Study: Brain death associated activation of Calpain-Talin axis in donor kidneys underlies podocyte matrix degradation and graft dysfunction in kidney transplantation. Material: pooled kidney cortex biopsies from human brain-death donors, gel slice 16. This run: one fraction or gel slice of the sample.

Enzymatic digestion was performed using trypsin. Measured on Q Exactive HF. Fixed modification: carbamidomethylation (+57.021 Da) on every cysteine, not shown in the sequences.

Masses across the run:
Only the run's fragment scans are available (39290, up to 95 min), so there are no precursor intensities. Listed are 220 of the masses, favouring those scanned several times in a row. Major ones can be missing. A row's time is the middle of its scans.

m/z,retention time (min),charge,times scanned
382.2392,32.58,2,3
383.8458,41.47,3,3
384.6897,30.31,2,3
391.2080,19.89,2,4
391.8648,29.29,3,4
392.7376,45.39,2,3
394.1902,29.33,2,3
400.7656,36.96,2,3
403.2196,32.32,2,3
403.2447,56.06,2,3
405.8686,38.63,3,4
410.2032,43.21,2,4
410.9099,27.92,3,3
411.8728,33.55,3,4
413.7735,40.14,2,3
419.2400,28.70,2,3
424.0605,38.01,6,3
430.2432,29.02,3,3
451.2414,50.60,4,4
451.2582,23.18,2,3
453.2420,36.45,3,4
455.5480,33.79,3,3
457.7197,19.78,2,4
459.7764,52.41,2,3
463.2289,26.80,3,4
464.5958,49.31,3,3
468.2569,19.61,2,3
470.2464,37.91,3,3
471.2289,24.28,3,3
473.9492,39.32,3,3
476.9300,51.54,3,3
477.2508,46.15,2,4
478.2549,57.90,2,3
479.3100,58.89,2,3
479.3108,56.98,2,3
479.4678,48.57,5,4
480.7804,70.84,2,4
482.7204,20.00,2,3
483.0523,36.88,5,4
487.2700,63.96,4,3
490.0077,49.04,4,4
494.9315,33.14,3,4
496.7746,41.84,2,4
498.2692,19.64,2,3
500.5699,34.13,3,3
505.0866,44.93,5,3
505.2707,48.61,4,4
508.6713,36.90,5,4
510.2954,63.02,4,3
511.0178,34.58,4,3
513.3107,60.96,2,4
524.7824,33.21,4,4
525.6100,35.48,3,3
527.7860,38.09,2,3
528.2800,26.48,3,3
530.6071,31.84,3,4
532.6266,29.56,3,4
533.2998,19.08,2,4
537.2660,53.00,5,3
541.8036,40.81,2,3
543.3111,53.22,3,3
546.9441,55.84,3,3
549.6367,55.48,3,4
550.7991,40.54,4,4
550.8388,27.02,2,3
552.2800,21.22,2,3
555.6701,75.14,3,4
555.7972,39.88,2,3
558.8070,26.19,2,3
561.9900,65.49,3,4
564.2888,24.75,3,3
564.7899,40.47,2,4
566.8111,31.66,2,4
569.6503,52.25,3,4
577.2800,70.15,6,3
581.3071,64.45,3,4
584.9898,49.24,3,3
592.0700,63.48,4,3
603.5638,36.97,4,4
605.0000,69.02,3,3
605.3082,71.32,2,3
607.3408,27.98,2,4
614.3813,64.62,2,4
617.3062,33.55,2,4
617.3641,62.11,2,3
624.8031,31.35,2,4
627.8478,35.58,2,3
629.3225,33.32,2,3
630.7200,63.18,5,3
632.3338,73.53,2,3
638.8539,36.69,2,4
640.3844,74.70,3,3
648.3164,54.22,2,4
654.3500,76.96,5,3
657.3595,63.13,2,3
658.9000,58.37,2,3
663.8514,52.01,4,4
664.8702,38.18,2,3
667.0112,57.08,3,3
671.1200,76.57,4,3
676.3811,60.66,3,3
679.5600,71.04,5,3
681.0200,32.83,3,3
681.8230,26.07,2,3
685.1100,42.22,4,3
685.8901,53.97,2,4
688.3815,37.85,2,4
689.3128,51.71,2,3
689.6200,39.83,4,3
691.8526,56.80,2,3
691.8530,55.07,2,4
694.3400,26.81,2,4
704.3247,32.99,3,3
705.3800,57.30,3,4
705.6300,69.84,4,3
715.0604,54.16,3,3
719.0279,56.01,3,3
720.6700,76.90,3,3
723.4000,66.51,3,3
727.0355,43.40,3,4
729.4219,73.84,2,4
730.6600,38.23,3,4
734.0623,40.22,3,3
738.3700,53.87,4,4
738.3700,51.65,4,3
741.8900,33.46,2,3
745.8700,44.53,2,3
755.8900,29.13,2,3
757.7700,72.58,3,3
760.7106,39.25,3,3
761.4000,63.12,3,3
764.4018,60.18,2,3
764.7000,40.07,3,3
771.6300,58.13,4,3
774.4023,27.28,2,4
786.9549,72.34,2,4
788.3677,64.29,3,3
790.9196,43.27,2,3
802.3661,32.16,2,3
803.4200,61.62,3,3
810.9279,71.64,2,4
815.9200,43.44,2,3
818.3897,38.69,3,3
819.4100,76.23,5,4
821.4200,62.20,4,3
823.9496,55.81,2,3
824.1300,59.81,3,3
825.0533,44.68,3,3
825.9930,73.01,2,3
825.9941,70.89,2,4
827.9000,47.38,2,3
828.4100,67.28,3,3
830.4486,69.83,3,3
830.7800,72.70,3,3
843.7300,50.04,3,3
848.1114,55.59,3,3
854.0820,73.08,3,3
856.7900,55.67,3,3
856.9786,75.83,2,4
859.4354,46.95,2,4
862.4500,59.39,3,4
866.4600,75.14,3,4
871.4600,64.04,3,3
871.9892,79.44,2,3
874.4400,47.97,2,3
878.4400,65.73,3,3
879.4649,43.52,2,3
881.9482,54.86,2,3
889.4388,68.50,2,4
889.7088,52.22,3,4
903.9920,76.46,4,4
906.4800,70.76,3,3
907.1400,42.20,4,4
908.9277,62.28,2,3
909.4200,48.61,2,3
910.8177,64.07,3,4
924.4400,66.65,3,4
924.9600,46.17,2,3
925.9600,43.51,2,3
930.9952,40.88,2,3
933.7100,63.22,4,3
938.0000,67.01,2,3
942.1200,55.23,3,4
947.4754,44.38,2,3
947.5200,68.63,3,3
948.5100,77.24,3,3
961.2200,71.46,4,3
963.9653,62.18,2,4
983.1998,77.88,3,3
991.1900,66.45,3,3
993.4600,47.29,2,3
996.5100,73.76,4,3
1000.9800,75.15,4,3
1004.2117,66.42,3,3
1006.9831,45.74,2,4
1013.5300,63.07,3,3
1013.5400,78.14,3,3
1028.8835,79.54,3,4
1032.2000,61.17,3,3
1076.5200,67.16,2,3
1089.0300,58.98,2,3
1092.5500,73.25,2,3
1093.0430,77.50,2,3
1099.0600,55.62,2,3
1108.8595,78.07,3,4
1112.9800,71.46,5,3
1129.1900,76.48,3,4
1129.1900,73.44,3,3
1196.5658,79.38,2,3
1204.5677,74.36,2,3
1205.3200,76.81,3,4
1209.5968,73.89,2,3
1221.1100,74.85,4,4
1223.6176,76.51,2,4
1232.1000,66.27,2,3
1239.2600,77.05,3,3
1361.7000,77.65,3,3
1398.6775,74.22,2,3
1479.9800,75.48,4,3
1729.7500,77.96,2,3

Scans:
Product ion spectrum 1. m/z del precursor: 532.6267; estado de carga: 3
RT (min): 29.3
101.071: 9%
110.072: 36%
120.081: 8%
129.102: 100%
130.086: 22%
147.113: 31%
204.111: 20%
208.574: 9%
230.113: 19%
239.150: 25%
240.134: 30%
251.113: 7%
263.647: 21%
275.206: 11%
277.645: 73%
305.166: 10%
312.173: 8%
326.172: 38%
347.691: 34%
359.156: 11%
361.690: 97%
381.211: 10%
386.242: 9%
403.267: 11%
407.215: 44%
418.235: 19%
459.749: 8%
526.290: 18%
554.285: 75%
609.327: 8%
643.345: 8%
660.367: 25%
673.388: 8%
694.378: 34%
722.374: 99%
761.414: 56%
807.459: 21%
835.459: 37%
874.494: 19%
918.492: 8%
Peak annotations:
immonium Q 101.071
immonium H 110.072
immonium F 120.081
y1-18 129.102
y1-17 130.086
y1 147.113
b3^2 204.111
internal TQ 230.113
b2 251.113
y2 275.206
b4^2 277.645
b5^2 326.172
internal TQE 359.156
b6^2 361.690
y6^2 381.211
y3-17 386.242
y3 403.267
b3 407.215
b7^2 418.235
b8-18^2 459.749
a4 526.290
b4 554.285
y5-17 643.345
y5 660.367
y11^2 673.388
a6 694.378
b6 722.374
y6 761.414
a7 807.459
b7 835.459
y7 874.494
b8-18 918.492
Peptide candidates:
1) [Acetyl]-AHRFPALTQEQKK (confident)

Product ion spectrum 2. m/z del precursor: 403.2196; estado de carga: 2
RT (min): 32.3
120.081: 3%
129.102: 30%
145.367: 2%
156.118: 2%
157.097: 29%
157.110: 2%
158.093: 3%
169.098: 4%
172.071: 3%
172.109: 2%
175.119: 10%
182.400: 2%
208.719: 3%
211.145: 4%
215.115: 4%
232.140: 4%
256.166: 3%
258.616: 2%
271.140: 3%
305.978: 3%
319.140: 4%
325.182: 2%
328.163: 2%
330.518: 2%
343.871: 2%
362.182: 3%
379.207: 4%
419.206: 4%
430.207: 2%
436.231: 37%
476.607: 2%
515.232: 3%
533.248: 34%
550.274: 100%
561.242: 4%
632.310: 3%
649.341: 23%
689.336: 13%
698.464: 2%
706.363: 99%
Peak annotations:
immonium F 120.081
a2 129.102
b2 157.097
y1-18 157.110
y1-17 158.093
internal NG 172.071
y1 175.119
y2-17 215.115
y2 232.140
b3 256.166
internal GVN 271.140
internal NGF 319.140
internal GVNG 328.163
y3-17 362.182
y3 379.207
y4-17 419.206
y4 436.231
y5-17 533.248
y5 550.274
y6-17 632.310
y6 649.341
y7-17 689.336
y7 706.363
Peptide candidates:
1) VGVNGFGR (confident)

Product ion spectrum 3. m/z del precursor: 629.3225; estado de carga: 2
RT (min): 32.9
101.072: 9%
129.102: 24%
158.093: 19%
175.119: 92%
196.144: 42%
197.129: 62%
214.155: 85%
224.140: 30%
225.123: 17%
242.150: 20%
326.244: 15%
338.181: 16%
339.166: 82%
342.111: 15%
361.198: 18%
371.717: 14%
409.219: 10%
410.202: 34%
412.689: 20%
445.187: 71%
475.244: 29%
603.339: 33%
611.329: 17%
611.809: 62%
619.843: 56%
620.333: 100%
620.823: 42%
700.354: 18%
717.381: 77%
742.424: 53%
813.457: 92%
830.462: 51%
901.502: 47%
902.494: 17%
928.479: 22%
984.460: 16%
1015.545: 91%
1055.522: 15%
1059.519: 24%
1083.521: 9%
Peak annotations:
y1-17 158.093
y1 175.119
internal AAV 242.150
y8^2 371.717
b8-18^2 412.689
b3 445.187
y8 742.424
y9 813.457
y10 928.479
b10 984.460
y11 1059.519
b11 1083.521
Peptide candidates:
1) [Acetyl]-RMDAPASAAAVR (probable)

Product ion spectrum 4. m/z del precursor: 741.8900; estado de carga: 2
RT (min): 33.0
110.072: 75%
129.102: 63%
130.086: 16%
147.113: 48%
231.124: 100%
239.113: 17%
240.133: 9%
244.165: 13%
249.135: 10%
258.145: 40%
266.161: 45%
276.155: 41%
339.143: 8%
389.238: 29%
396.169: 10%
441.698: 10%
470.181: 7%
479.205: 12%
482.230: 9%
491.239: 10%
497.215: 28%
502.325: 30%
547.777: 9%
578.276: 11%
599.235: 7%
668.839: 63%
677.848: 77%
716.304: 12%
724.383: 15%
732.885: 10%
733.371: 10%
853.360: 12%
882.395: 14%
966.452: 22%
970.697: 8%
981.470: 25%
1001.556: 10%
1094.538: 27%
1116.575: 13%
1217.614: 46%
Peak annotations:
immonium H 110.072
y1-18 129.102
y1-17 130.086
y1 147.113
internal HT 239.113
b2-17 249.135
y2-18 258.145
b2 266.161
y2 276.155
y3 389.238
b8^2 441.698
b4 482.230
b9^2 491.239
y4 502.325
b10^2 547.777
b12^2 668.839
y12^2 677.848
prec-18^2 732.885
prec-17^2 733.371
b8 882.395
b9 981.470
y9 1001.556
b10 1094.538
y10 1116.575
y11 1217.614
Peptide candidates:
1) KHTDAAEEVLLEK (confident)

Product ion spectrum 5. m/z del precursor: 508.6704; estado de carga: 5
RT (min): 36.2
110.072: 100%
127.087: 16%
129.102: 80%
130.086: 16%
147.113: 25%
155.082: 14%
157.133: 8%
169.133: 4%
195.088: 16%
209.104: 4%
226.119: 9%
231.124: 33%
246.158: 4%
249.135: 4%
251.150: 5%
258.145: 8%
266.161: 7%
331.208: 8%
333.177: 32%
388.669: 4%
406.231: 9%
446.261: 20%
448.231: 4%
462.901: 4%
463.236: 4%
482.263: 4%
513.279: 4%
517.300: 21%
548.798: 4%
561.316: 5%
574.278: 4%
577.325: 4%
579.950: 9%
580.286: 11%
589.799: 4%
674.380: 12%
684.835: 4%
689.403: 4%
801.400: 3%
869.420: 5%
Peak annotations:
immonium H 110.072
internal GP-28 127.087
y1-18 129.102
y1-17 130.086
y1 147.113
internal GP 155.082
internal HG 195.088
internal AH 209.104
b2-17 249.135
b5-18^2 251.150
y2-18 258.145
b2 266.161
y3 333.177
y4 446.261
y13^3 462.901
y13^3 13C 463.236
y5 517.300
b11^2 577.325
y16^3 579.950
y16^3 13C 580.286
y11^2 589.799
y13-18^2 684.835
b7 689.403
y16^2 869.420
Peptide candidates:
1) KHGPVGLLHVDAHTDTTDKALGEK (probable)

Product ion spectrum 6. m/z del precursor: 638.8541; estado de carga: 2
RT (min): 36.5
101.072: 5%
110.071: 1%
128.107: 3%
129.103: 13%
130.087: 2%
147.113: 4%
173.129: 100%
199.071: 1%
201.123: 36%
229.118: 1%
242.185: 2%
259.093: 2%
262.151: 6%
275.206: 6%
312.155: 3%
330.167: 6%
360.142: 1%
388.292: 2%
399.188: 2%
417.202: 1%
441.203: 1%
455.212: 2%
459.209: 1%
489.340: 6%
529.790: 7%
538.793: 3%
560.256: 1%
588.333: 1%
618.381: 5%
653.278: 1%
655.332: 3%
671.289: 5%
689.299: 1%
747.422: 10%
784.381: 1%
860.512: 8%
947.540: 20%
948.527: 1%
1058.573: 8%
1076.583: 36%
Peak annotations:
y1-18 129.103
y1-17 130.087
y1 147.113
a2 173.129
b2 201.123
internal VE 229.118
internal LK 242.185
internal EE 259.093
y2 275.206
b3-18 312.155
b3 330.167
internal EET 360.142
y3 388.292
b4-18 399.188
b4 417.202
internal ESLE 459.209
y4 489.340
y9-18^2 529.790
y9^2 538.793
y10^2 588.333
y5 618.381
y6 747.422
y7 860.512
y8 947.540
y9-18 1058.573
y9 1076.583
Peptide candidates:
1) TVESLEETLKK (confident)

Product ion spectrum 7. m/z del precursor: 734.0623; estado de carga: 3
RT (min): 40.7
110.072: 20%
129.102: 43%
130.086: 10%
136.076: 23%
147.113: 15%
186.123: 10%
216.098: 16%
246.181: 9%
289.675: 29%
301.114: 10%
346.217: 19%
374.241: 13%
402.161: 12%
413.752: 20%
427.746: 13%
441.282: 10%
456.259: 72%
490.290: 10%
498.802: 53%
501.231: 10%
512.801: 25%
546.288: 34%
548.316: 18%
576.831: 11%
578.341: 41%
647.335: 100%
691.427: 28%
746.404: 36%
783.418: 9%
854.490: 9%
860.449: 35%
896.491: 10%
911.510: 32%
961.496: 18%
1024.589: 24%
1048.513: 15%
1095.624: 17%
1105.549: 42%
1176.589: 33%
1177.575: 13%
Peak annotations:
immonium H 110.072
y1-18 129.102
y1-17 130.086
immonium Y 136.076
y1 147.113
internal TN 216.098
y2 246.181
b6^2 289.675
internal GDQ 301.114
b7^2 346.217
y3 374.241
internal TGDQ 402.161
b8^2 427.746
b5 441.282
b9^2 456.259
b10^2 512.801
y5 546.288
b11^2 548.316
b12^2 576.831
b6 578.341
y6 647.335
b7 691.427
y7 746.404
b8 854.490
y8 860.449
b9 911.510
y9 961.496
b10 1024.589
b11 1095.624
y11 1105.549
y12 1176.589
Peptide candidates:
1) KAGIAHLYGIAGSTNVTGDQVK (confident)

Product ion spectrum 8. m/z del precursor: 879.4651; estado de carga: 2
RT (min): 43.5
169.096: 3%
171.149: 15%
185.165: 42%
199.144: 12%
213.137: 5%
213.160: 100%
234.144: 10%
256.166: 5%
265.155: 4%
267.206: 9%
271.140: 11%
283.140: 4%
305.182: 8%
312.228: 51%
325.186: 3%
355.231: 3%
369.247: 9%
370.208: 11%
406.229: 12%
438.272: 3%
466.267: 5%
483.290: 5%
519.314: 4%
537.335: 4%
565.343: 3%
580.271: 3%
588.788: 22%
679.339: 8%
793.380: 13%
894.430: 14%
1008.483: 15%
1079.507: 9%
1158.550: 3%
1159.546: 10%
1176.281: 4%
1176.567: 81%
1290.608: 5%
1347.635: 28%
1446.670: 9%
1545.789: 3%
Peak annotations:
internal PA 169.096
internal VV-28 171.149
a2 185.165
internal VV 199.144
b2 213.160
y2 234.144
internal VVG 256.166
internal VGN 271.140
internal NPA 283.140
y3 305.182
b3 312.228
internal IVVG 369.247
internal VVGN 370.208
y4 406.229
y5 519.314
b6-17 565.343
y11-17^2 580.271
y11^2 588.788
y6 679.339
y7 793.380
y8 894.430
y9 1008.483
y10 1079.507
y11-18 1158.550
y11-17 1159.546
y11 1176.567
y12 1290.608
y13 1347.635
y15 1545.789
Peptide candidates:
1) VIVVGNPANTNCLTASK (confident)

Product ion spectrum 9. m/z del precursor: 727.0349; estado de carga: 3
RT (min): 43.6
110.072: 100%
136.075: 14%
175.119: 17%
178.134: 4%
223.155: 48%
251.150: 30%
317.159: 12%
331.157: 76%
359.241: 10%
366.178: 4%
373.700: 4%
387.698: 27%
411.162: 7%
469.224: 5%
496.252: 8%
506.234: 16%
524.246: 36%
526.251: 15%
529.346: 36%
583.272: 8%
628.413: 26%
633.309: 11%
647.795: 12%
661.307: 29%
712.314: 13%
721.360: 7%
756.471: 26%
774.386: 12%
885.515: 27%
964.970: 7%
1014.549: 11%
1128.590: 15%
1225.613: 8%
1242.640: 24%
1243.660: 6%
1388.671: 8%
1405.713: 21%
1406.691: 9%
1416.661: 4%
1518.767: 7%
Peak annotations:
immonium H 110.072
immonium Y 136.075
y1 175.119
a2 223.155
b2 251.150
b6^2 331.157
y3 359.241
b3 366.178
b7^2 387.698
internal DSAH 411.162
b8^2 469.224
a5 496.252
b5-18 506.234
b5 524.246
b9^2 526.251
y5 529.346
b10^2 583.272
y6 628.413
a6 633.309
b11^2 647.795
b6 661.307
b12^2 712.314
prec-17^3 721.360
y7 756.471
b7 774.386
y8 885.515
y17^2 964.970
y9 1014.549
y10 1128.590
y11-17 1225.613
y11 1242.640
y12-17 1388.671
y12 1405.713
y13 1518.767
Peptide candidates:
1) HIDSAHLYNNEEQVGLAIR (confident)

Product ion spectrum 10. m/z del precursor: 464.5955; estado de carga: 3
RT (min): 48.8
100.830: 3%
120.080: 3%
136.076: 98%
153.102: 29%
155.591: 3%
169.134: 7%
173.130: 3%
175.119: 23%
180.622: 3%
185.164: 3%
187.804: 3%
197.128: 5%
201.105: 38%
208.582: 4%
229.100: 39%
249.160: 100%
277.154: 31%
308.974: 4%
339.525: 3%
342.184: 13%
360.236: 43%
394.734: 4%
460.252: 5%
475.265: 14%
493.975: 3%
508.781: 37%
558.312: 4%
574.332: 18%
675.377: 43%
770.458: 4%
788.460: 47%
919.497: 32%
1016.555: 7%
Peak annotations:
immonium Y 136.076
internal VP-28 169.134
y1 175.119
y3^2 180.622
internal VP 197.128
internal PM-28 201.105
internal PM 229.100
a2 249.160
b2 277.154
y9^3 339.525
internal PML 342.184
y3 360.236
y7^2 394.734
y8^2 460.252
y4 475.265
y9^2 508.781
y10^2 558.312
y5 574.332
y6 675.377
y7-18 770.458
y7 788.460
y8 919.497
y9 1016.555
Peptide candidates:
1) YIVPMLTVDGKR (confident)

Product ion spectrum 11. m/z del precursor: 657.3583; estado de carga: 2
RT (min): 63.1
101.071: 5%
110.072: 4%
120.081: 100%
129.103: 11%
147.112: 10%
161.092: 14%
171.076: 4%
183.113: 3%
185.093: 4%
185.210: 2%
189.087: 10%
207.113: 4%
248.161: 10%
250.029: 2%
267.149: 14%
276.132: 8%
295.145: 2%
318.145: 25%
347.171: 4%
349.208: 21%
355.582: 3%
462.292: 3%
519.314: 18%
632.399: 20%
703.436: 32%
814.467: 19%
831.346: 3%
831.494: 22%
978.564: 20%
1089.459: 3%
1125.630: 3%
Peak annotations:
immonium Q 101.071
immonium F 120.081
y1-18 129.103
y1 147.112
a2 161.092
b2-18 171.076
b2 189.087
y2 248.161
internal FF-28 267.149
internal FQ 276.132
internal FF 295.145
b3-18 318.145
internal FQA 347.171
y3 349.208
y4 462.292
y5 519.314
y6 632.399
y7 703.436
y8-17 814.467
y8 831.494
y9 978.564
y10 1125.630
Peptide candidates:
1) TSFFQALGITTK (confident)

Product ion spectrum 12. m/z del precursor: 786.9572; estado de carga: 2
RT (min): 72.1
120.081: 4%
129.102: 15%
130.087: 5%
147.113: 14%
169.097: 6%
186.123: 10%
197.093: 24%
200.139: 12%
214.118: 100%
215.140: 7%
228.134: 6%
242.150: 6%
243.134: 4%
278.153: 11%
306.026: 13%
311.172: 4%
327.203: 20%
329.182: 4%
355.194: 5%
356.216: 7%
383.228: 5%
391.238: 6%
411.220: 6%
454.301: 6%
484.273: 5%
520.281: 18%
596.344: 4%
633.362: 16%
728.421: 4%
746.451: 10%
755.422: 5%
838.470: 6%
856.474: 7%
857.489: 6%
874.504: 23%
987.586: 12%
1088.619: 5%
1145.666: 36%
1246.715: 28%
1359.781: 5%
Peak annotations:
y1-18 129.102
y1-17 130.087
y1 147.113
a2 186.123
b2-17 197.093
internal NL-28 200.139
b2 214.118
internal LT 215.140
internal NL 228.134
internal IQ 242.150
internal LE 243.134
y2 278.153
internal NLT-18 311.172
b3 327.203
internal NLT 329.182
internal LLE 356.216
y3 391.238
b4-17 411.220
internal QLLE 484.273
y4 520.281
y5 633.362
y13-18^2 728.421
y6 746.451
y7-17 857.489
y7 874.504
y8 987.586
y10 1145.666
y11 1246.715
y12 1359.781
Peptide candidates:
1) VNLTGTIQLLEIMK (confident)

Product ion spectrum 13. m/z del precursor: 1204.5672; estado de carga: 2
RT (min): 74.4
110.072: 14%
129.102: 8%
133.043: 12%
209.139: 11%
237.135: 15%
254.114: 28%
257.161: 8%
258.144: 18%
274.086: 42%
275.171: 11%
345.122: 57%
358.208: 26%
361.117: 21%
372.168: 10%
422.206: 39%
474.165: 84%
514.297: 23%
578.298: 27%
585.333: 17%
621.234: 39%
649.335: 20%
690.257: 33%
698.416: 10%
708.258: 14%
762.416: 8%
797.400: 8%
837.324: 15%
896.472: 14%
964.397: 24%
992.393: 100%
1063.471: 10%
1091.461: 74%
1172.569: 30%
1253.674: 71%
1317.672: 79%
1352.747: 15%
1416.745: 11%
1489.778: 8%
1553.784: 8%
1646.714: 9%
Peak annotations:
immonium H 110.072
y1-18 129.102
immonium C(cam) 133.043
internal HV-28 209.139
internal HV 237.135
y2-18 257.161
y2-17 258.144
b2 274.086
y2 275.171
b3 345.122
y3-64 358.208
internal CAE 361.117
internal SFH 372.168
y3 422.206
b4 474.165
y5-64 514.297
y5 578.298
y6-64 585.333
b5 621.234
y6 649.335
b6-18 690.257
y7-64 698.416
y7 762.416
b7-18 837.324
a8 964.397
b8 992.393
a9 1063.471
b9 1091.461
prec-64^2 1172.569
y12-64 1253.674
y12 1317.672
y13-64 1352.747
y13 1416.745
b14 1646.714
Peptide candidates:
1) [Acetyl]-ACAEFSFHVPSLEELAGVM[Oxidation]QK (confident)

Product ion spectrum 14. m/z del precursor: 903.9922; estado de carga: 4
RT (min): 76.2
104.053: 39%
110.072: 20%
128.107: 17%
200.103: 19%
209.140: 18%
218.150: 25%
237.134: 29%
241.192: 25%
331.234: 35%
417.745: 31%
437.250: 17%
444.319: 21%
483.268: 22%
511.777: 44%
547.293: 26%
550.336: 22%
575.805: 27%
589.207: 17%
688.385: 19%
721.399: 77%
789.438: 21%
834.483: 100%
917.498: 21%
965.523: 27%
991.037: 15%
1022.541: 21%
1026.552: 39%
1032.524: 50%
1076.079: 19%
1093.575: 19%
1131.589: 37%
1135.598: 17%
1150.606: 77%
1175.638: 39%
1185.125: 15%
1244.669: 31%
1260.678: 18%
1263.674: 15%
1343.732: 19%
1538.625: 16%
Peak annotations:
immonium M 104.053
immonium H 110.072
internal AQ 200.103
a2 209.140
y2 218.150
b2 237.134
y3 331.234
b9^2 417.745
b4 437.250
y4 444.319
b10^2 483.268
b11^2 511.777
b12^2 547.293
b5 550.336
b13^2 575.805
y6 688.385
b8 721.399
y7 789.438
b9 834.483
y8 917.498
b10 965.523
y19^2 991.037
b11 1022.541
y20^2 1026.552
y9 1032.524
y21^2 1076.079
b12 1093.575
y10 1131.589
b25^2 1135.598
b13 1150.606
y23^2 1175.638
b26^2 1185.125
y11 1244.669
y25^2 1260.678
b14 1263.674
y12 1343.732
Peptide candidates:
1) HVTVIGGGLMGAGIAQVAAATGHTVVLVDQTEDILAK (confident)

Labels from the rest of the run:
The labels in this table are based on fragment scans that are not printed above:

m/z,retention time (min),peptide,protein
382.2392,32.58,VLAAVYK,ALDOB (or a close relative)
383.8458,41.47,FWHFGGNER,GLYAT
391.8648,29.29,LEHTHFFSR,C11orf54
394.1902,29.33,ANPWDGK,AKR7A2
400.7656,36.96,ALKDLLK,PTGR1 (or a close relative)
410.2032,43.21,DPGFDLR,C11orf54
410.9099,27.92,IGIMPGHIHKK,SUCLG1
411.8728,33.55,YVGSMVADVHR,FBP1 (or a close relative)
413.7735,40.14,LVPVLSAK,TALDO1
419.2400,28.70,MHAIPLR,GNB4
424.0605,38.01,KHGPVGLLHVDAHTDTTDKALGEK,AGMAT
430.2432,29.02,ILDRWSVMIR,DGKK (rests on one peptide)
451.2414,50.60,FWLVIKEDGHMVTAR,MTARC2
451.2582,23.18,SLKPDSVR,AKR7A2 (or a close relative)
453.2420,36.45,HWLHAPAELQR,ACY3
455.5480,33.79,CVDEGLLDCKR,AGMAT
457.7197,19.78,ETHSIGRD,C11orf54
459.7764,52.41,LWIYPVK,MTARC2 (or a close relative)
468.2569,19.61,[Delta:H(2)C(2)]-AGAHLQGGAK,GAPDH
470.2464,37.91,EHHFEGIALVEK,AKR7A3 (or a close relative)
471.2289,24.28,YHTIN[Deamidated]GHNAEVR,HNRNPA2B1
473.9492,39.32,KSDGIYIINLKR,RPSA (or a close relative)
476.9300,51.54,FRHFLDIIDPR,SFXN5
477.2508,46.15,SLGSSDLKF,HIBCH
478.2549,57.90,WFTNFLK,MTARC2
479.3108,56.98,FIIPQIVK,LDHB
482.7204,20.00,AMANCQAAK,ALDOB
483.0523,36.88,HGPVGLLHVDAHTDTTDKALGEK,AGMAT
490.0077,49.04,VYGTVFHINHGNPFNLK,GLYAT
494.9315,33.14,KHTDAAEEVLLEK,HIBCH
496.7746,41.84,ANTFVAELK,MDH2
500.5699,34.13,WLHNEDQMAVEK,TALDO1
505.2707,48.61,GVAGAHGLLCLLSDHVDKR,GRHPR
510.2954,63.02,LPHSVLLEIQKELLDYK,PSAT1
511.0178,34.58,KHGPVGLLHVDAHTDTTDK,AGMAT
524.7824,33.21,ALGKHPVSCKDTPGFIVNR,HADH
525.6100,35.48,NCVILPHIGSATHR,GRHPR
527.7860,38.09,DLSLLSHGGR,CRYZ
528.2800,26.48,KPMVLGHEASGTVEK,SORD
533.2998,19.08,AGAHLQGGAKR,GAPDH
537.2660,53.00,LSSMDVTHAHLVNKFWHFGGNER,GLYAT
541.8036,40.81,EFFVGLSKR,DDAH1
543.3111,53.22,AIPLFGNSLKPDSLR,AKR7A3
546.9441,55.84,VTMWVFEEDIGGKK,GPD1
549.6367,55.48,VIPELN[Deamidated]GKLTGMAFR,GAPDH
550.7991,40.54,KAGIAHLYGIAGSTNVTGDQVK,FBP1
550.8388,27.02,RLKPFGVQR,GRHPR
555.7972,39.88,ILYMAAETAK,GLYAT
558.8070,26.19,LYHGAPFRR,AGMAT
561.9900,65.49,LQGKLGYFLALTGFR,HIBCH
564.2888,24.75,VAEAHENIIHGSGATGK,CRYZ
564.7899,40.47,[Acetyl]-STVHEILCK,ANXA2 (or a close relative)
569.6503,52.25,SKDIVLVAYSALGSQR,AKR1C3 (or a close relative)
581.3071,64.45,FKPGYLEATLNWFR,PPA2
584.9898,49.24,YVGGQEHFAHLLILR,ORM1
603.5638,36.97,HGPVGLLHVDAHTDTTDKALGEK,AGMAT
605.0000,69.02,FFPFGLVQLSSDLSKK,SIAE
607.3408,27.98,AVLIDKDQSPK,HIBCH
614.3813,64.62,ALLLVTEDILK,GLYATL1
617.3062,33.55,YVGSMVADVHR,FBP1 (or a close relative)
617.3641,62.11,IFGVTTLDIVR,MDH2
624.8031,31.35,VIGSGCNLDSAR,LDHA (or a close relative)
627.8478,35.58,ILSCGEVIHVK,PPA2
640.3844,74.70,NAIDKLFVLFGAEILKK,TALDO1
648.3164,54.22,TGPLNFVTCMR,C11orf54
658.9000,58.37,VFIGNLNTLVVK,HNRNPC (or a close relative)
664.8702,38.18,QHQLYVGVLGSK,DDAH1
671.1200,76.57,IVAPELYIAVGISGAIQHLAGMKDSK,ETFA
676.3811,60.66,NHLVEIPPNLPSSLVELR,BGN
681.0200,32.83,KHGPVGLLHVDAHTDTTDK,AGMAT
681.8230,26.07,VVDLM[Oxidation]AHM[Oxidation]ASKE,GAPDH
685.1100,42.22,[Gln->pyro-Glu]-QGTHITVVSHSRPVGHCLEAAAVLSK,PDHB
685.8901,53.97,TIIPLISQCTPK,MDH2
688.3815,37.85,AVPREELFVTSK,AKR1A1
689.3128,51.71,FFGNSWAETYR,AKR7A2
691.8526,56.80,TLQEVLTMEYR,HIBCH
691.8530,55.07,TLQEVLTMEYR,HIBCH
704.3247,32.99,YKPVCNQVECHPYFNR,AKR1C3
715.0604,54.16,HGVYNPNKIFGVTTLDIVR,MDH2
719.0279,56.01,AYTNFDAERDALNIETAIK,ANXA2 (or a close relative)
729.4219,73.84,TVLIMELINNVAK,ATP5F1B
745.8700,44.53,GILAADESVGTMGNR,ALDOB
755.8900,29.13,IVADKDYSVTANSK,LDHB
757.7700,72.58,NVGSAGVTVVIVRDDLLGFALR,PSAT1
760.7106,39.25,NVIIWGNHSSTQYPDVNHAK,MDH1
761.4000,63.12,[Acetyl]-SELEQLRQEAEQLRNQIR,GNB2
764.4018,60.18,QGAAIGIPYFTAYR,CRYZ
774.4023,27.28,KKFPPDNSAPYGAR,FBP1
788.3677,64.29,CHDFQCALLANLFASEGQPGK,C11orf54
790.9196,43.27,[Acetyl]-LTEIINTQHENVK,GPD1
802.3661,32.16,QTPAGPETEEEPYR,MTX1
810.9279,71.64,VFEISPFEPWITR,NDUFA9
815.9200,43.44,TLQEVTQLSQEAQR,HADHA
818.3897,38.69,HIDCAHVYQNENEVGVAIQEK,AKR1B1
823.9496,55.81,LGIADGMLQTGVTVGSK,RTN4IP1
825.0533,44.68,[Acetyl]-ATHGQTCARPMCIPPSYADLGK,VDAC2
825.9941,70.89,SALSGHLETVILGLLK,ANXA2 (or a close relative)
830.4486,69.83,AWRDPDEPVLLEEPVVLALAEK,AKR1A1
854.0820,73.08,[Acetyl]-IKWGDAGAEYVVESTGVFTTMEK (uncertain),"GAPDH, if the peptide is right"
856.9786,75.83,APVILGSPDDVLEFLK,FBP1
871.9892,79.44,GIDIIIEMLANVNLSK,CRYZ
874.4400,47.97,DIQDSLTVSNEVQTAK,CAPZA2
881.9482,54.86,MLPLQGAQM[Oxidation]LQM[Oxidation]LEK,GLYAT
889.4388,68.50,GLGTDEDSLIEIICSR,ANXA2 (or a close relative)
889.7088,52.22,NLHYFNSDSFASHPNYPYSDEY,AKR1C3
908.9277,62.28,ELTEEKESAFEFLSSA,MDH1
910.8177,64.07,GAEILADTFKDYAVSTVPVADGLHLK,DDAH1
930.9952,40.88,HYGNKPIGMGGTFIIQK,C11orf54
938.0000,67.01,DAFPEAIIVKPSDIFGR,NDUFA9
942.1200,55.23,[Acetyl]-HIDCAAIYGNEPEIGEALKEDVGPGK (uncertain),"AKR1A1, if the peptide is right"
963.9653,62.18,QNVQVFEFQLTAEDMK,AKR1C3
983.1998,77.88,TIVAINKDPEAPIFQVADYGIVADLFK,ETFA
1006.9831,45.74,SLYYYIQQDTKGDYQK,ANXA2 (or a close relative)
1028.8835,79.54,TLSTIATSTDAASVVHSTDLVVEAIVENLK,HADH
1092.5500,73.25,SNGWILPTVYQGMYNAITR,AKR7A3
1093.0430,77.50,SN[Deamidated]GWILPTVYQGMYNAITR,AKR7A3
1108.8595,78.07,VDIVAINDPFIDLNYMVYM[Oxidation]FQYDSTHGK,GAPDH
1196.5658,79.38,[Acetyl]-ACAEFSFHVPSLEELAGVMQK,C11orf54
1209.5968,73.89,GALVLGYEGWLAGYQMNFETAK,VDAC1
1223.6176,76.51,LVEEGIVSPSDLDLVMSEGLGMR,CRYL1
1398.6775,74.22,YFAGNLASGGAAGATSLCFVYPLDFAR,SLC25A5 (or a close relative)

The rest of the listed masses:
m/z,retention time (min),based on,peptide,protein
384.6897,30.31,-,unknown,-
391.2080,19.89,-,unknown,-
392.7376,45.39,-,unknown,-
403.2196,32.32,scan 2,VGVNGFGR,GAPDH
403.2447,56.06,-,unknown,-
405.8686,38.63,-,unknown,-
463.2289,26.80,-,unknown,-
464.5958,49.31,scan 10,YIVPMLTVDGKR,AKR1A1
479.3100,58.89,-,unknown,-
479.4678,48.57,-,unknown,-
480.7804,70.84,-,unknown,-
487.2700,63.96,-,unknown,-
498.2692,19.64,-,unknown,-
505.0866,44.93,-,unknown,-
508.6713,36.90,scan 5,KHGPVGLLHVDAHTDTTDKALGEK,AGMAT
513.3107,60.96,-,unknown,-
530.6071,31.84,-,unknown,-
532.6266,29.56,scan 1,[Acetyl]-AHRFPALTQEQKK,ALDOB
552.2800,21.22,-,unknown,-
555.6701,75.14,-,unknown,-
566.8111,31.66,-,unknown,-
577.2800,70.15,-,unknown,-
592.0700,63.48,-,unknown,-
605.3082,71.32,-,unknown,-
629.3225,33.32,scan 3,[Acetyl]-RMDAPASAAAVR,AKR7A2
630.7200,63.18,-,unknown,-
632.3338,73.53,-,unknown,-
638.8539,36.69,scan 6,TVESLEETLKK,PTGR1
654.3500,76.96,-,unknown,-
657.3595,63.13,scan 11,TSFFQALGITTK,RPLP0 (or a close relative)
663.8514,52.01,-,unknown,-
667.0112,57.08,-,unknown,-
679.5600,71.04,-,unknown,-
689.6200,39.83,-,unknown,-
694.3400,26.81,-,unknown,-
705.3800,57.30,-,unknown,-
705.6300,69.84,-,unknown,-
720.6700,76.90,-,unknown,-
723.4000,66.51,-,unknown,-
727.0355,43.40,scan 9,HIDSAHLYNNEEQVGLAIR,AKR1C3 (or a close relative)
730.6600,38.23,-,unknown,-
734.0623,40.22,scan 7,KAGIAHLYGIAGSTNVTGDQVK,FBP1
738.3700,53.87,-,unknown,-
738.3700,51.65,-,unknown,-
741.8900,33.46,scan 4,KHTDAAEEVLLEK,HIBCH
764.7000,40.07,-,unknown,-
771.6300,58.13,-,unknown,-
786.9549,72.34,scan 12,VNLTGTIQLLEIMK,GALE
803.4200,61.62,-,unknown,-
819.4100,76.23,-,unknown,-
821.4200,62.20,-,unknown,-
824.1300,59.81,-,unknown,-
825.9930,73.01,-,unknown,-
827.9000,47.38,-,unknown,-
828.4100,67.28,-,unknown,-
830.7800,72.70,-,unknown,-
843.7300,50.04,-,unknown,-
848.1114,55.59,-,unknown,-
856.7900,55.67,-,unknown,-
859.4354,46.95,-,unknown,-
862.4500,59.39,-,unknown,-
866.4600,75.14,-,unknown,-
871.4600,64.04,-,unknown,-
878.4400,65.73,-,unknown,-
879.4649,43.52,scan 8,VIVVGNPANTNCLTASK,MDH1
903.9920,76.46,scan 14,HVTVIGGGLMGAGIAQVAAATGHTVVLVDQTEDILAK,HADH
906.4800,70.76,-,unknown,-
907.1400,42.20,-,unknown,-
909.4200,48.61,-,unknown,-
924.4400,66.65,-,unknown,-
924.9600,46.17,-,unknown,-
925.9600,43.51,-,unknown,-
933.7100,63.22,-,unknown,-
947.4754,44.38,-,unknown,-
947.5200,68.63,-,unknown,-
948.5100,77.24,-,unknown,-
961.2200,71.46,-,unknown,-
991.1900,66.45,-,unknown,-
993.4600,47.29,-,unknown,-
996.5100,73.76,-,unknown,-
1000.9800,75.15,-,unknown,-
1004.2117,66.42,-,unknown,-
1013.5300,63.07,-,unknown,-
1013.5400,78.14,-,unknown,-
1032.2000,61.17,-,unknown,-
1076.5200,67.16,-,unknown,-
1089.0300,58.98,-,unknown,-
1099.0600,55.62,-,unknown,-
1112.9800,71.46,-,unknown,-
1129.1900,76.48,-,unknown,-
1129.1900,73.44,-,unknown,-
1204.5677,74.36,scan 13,[Acetyl]-ACAEFSFHVPSLEELAGVM[Oxidation]QK,C11orf54
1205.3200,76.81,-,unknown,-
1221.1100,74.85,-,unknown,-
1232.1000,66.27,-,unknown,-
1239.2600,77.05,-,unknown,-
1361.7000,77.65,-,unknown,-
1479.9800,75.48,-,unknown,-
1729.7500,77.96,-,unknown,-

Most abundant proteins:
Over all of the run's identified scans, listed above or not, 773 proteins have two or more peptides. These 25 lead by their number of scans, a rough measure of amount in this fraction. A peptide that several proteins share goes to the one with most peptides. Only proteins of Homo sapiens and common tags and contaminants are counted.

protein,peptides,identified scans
"Glyceraldehyde-3-phosphate dehydrogenase (GAPDH, P04406)",50,502
"Fructose-1,6-bisphosphatase 1 (FBP1, P09467)",34,152
"3-hydroxyisobutyryl-CoA hydrolase, mitochondrial (HIBCH, Q6NVY1)",42,114
"Aldo-keto reductase family 1 member A1 (AKR1A1, P14550)",35,114
"Glycerol-3-phosphate dehydrogenase [NAD(+)], cytoplasmic (GPD1, P21695)",33,114
"Ester hydrolase C11orf54 (C11orf54, Q9H0W9)",29,110
"Annexin A2 (ANXA2, P07355)",44,106
"Quinone oxidoreductase (CRYZ, Q08257)",32,106
"Malate dehydrogenase, mitochondrial (MDH2, P40926)",32,101
"Hydroxyacyl-coenzyme A dehydrogenase, mitochondrial (HADH, Q16836)",31,96
"Heterogeneous nuclear ribonucleoproteins A2/B1 (HNRNPA2B1, P22626)",30,94
"Lambda-crystallin homolog (CRYL1, Q9Y2S2)",30,84
"Glycine N-acyltransferase (GLYAT, Q6IB77)",18,83
"Guanidino acid hydrolase, mitochondrial (AGMAT, Q9BSE5)",23,82
"Fructose-bisphosphate aldolase B (ALDOB, P05062)",33,80
"L-lactate dehydrogenase B chain (LDHB, P07195)",27,78
"Aldo-keto reductase family 1 member C3 (AKR1C3, P42330)",28,76
"Malate dehydrogenase, cytoplasmic (MDH1, P40925)",28,69
"Prostaglandin reductase 1 (PTGR1, Q14914)",28,64
"Glyoxylate reductase/hydroxypyruvate reductase (GRHPR, Q9UBQ7)",24,64
"Aflatoxin B1 aldehyde reductase member 2 (AKR7A2, O43488)",23,61
"Tropomyosin alpha-1 chain (TPM1, P09493)",38,60
"Heterogeneous nuclear ribonucleoprotein A1 (HNRNPA1, P09651)",34,60
"Transaldolase (TALDO1, P37837)",30,58
"Aldo-keto reductase family 7 member A3 (AKR7A3, O95154)",20,57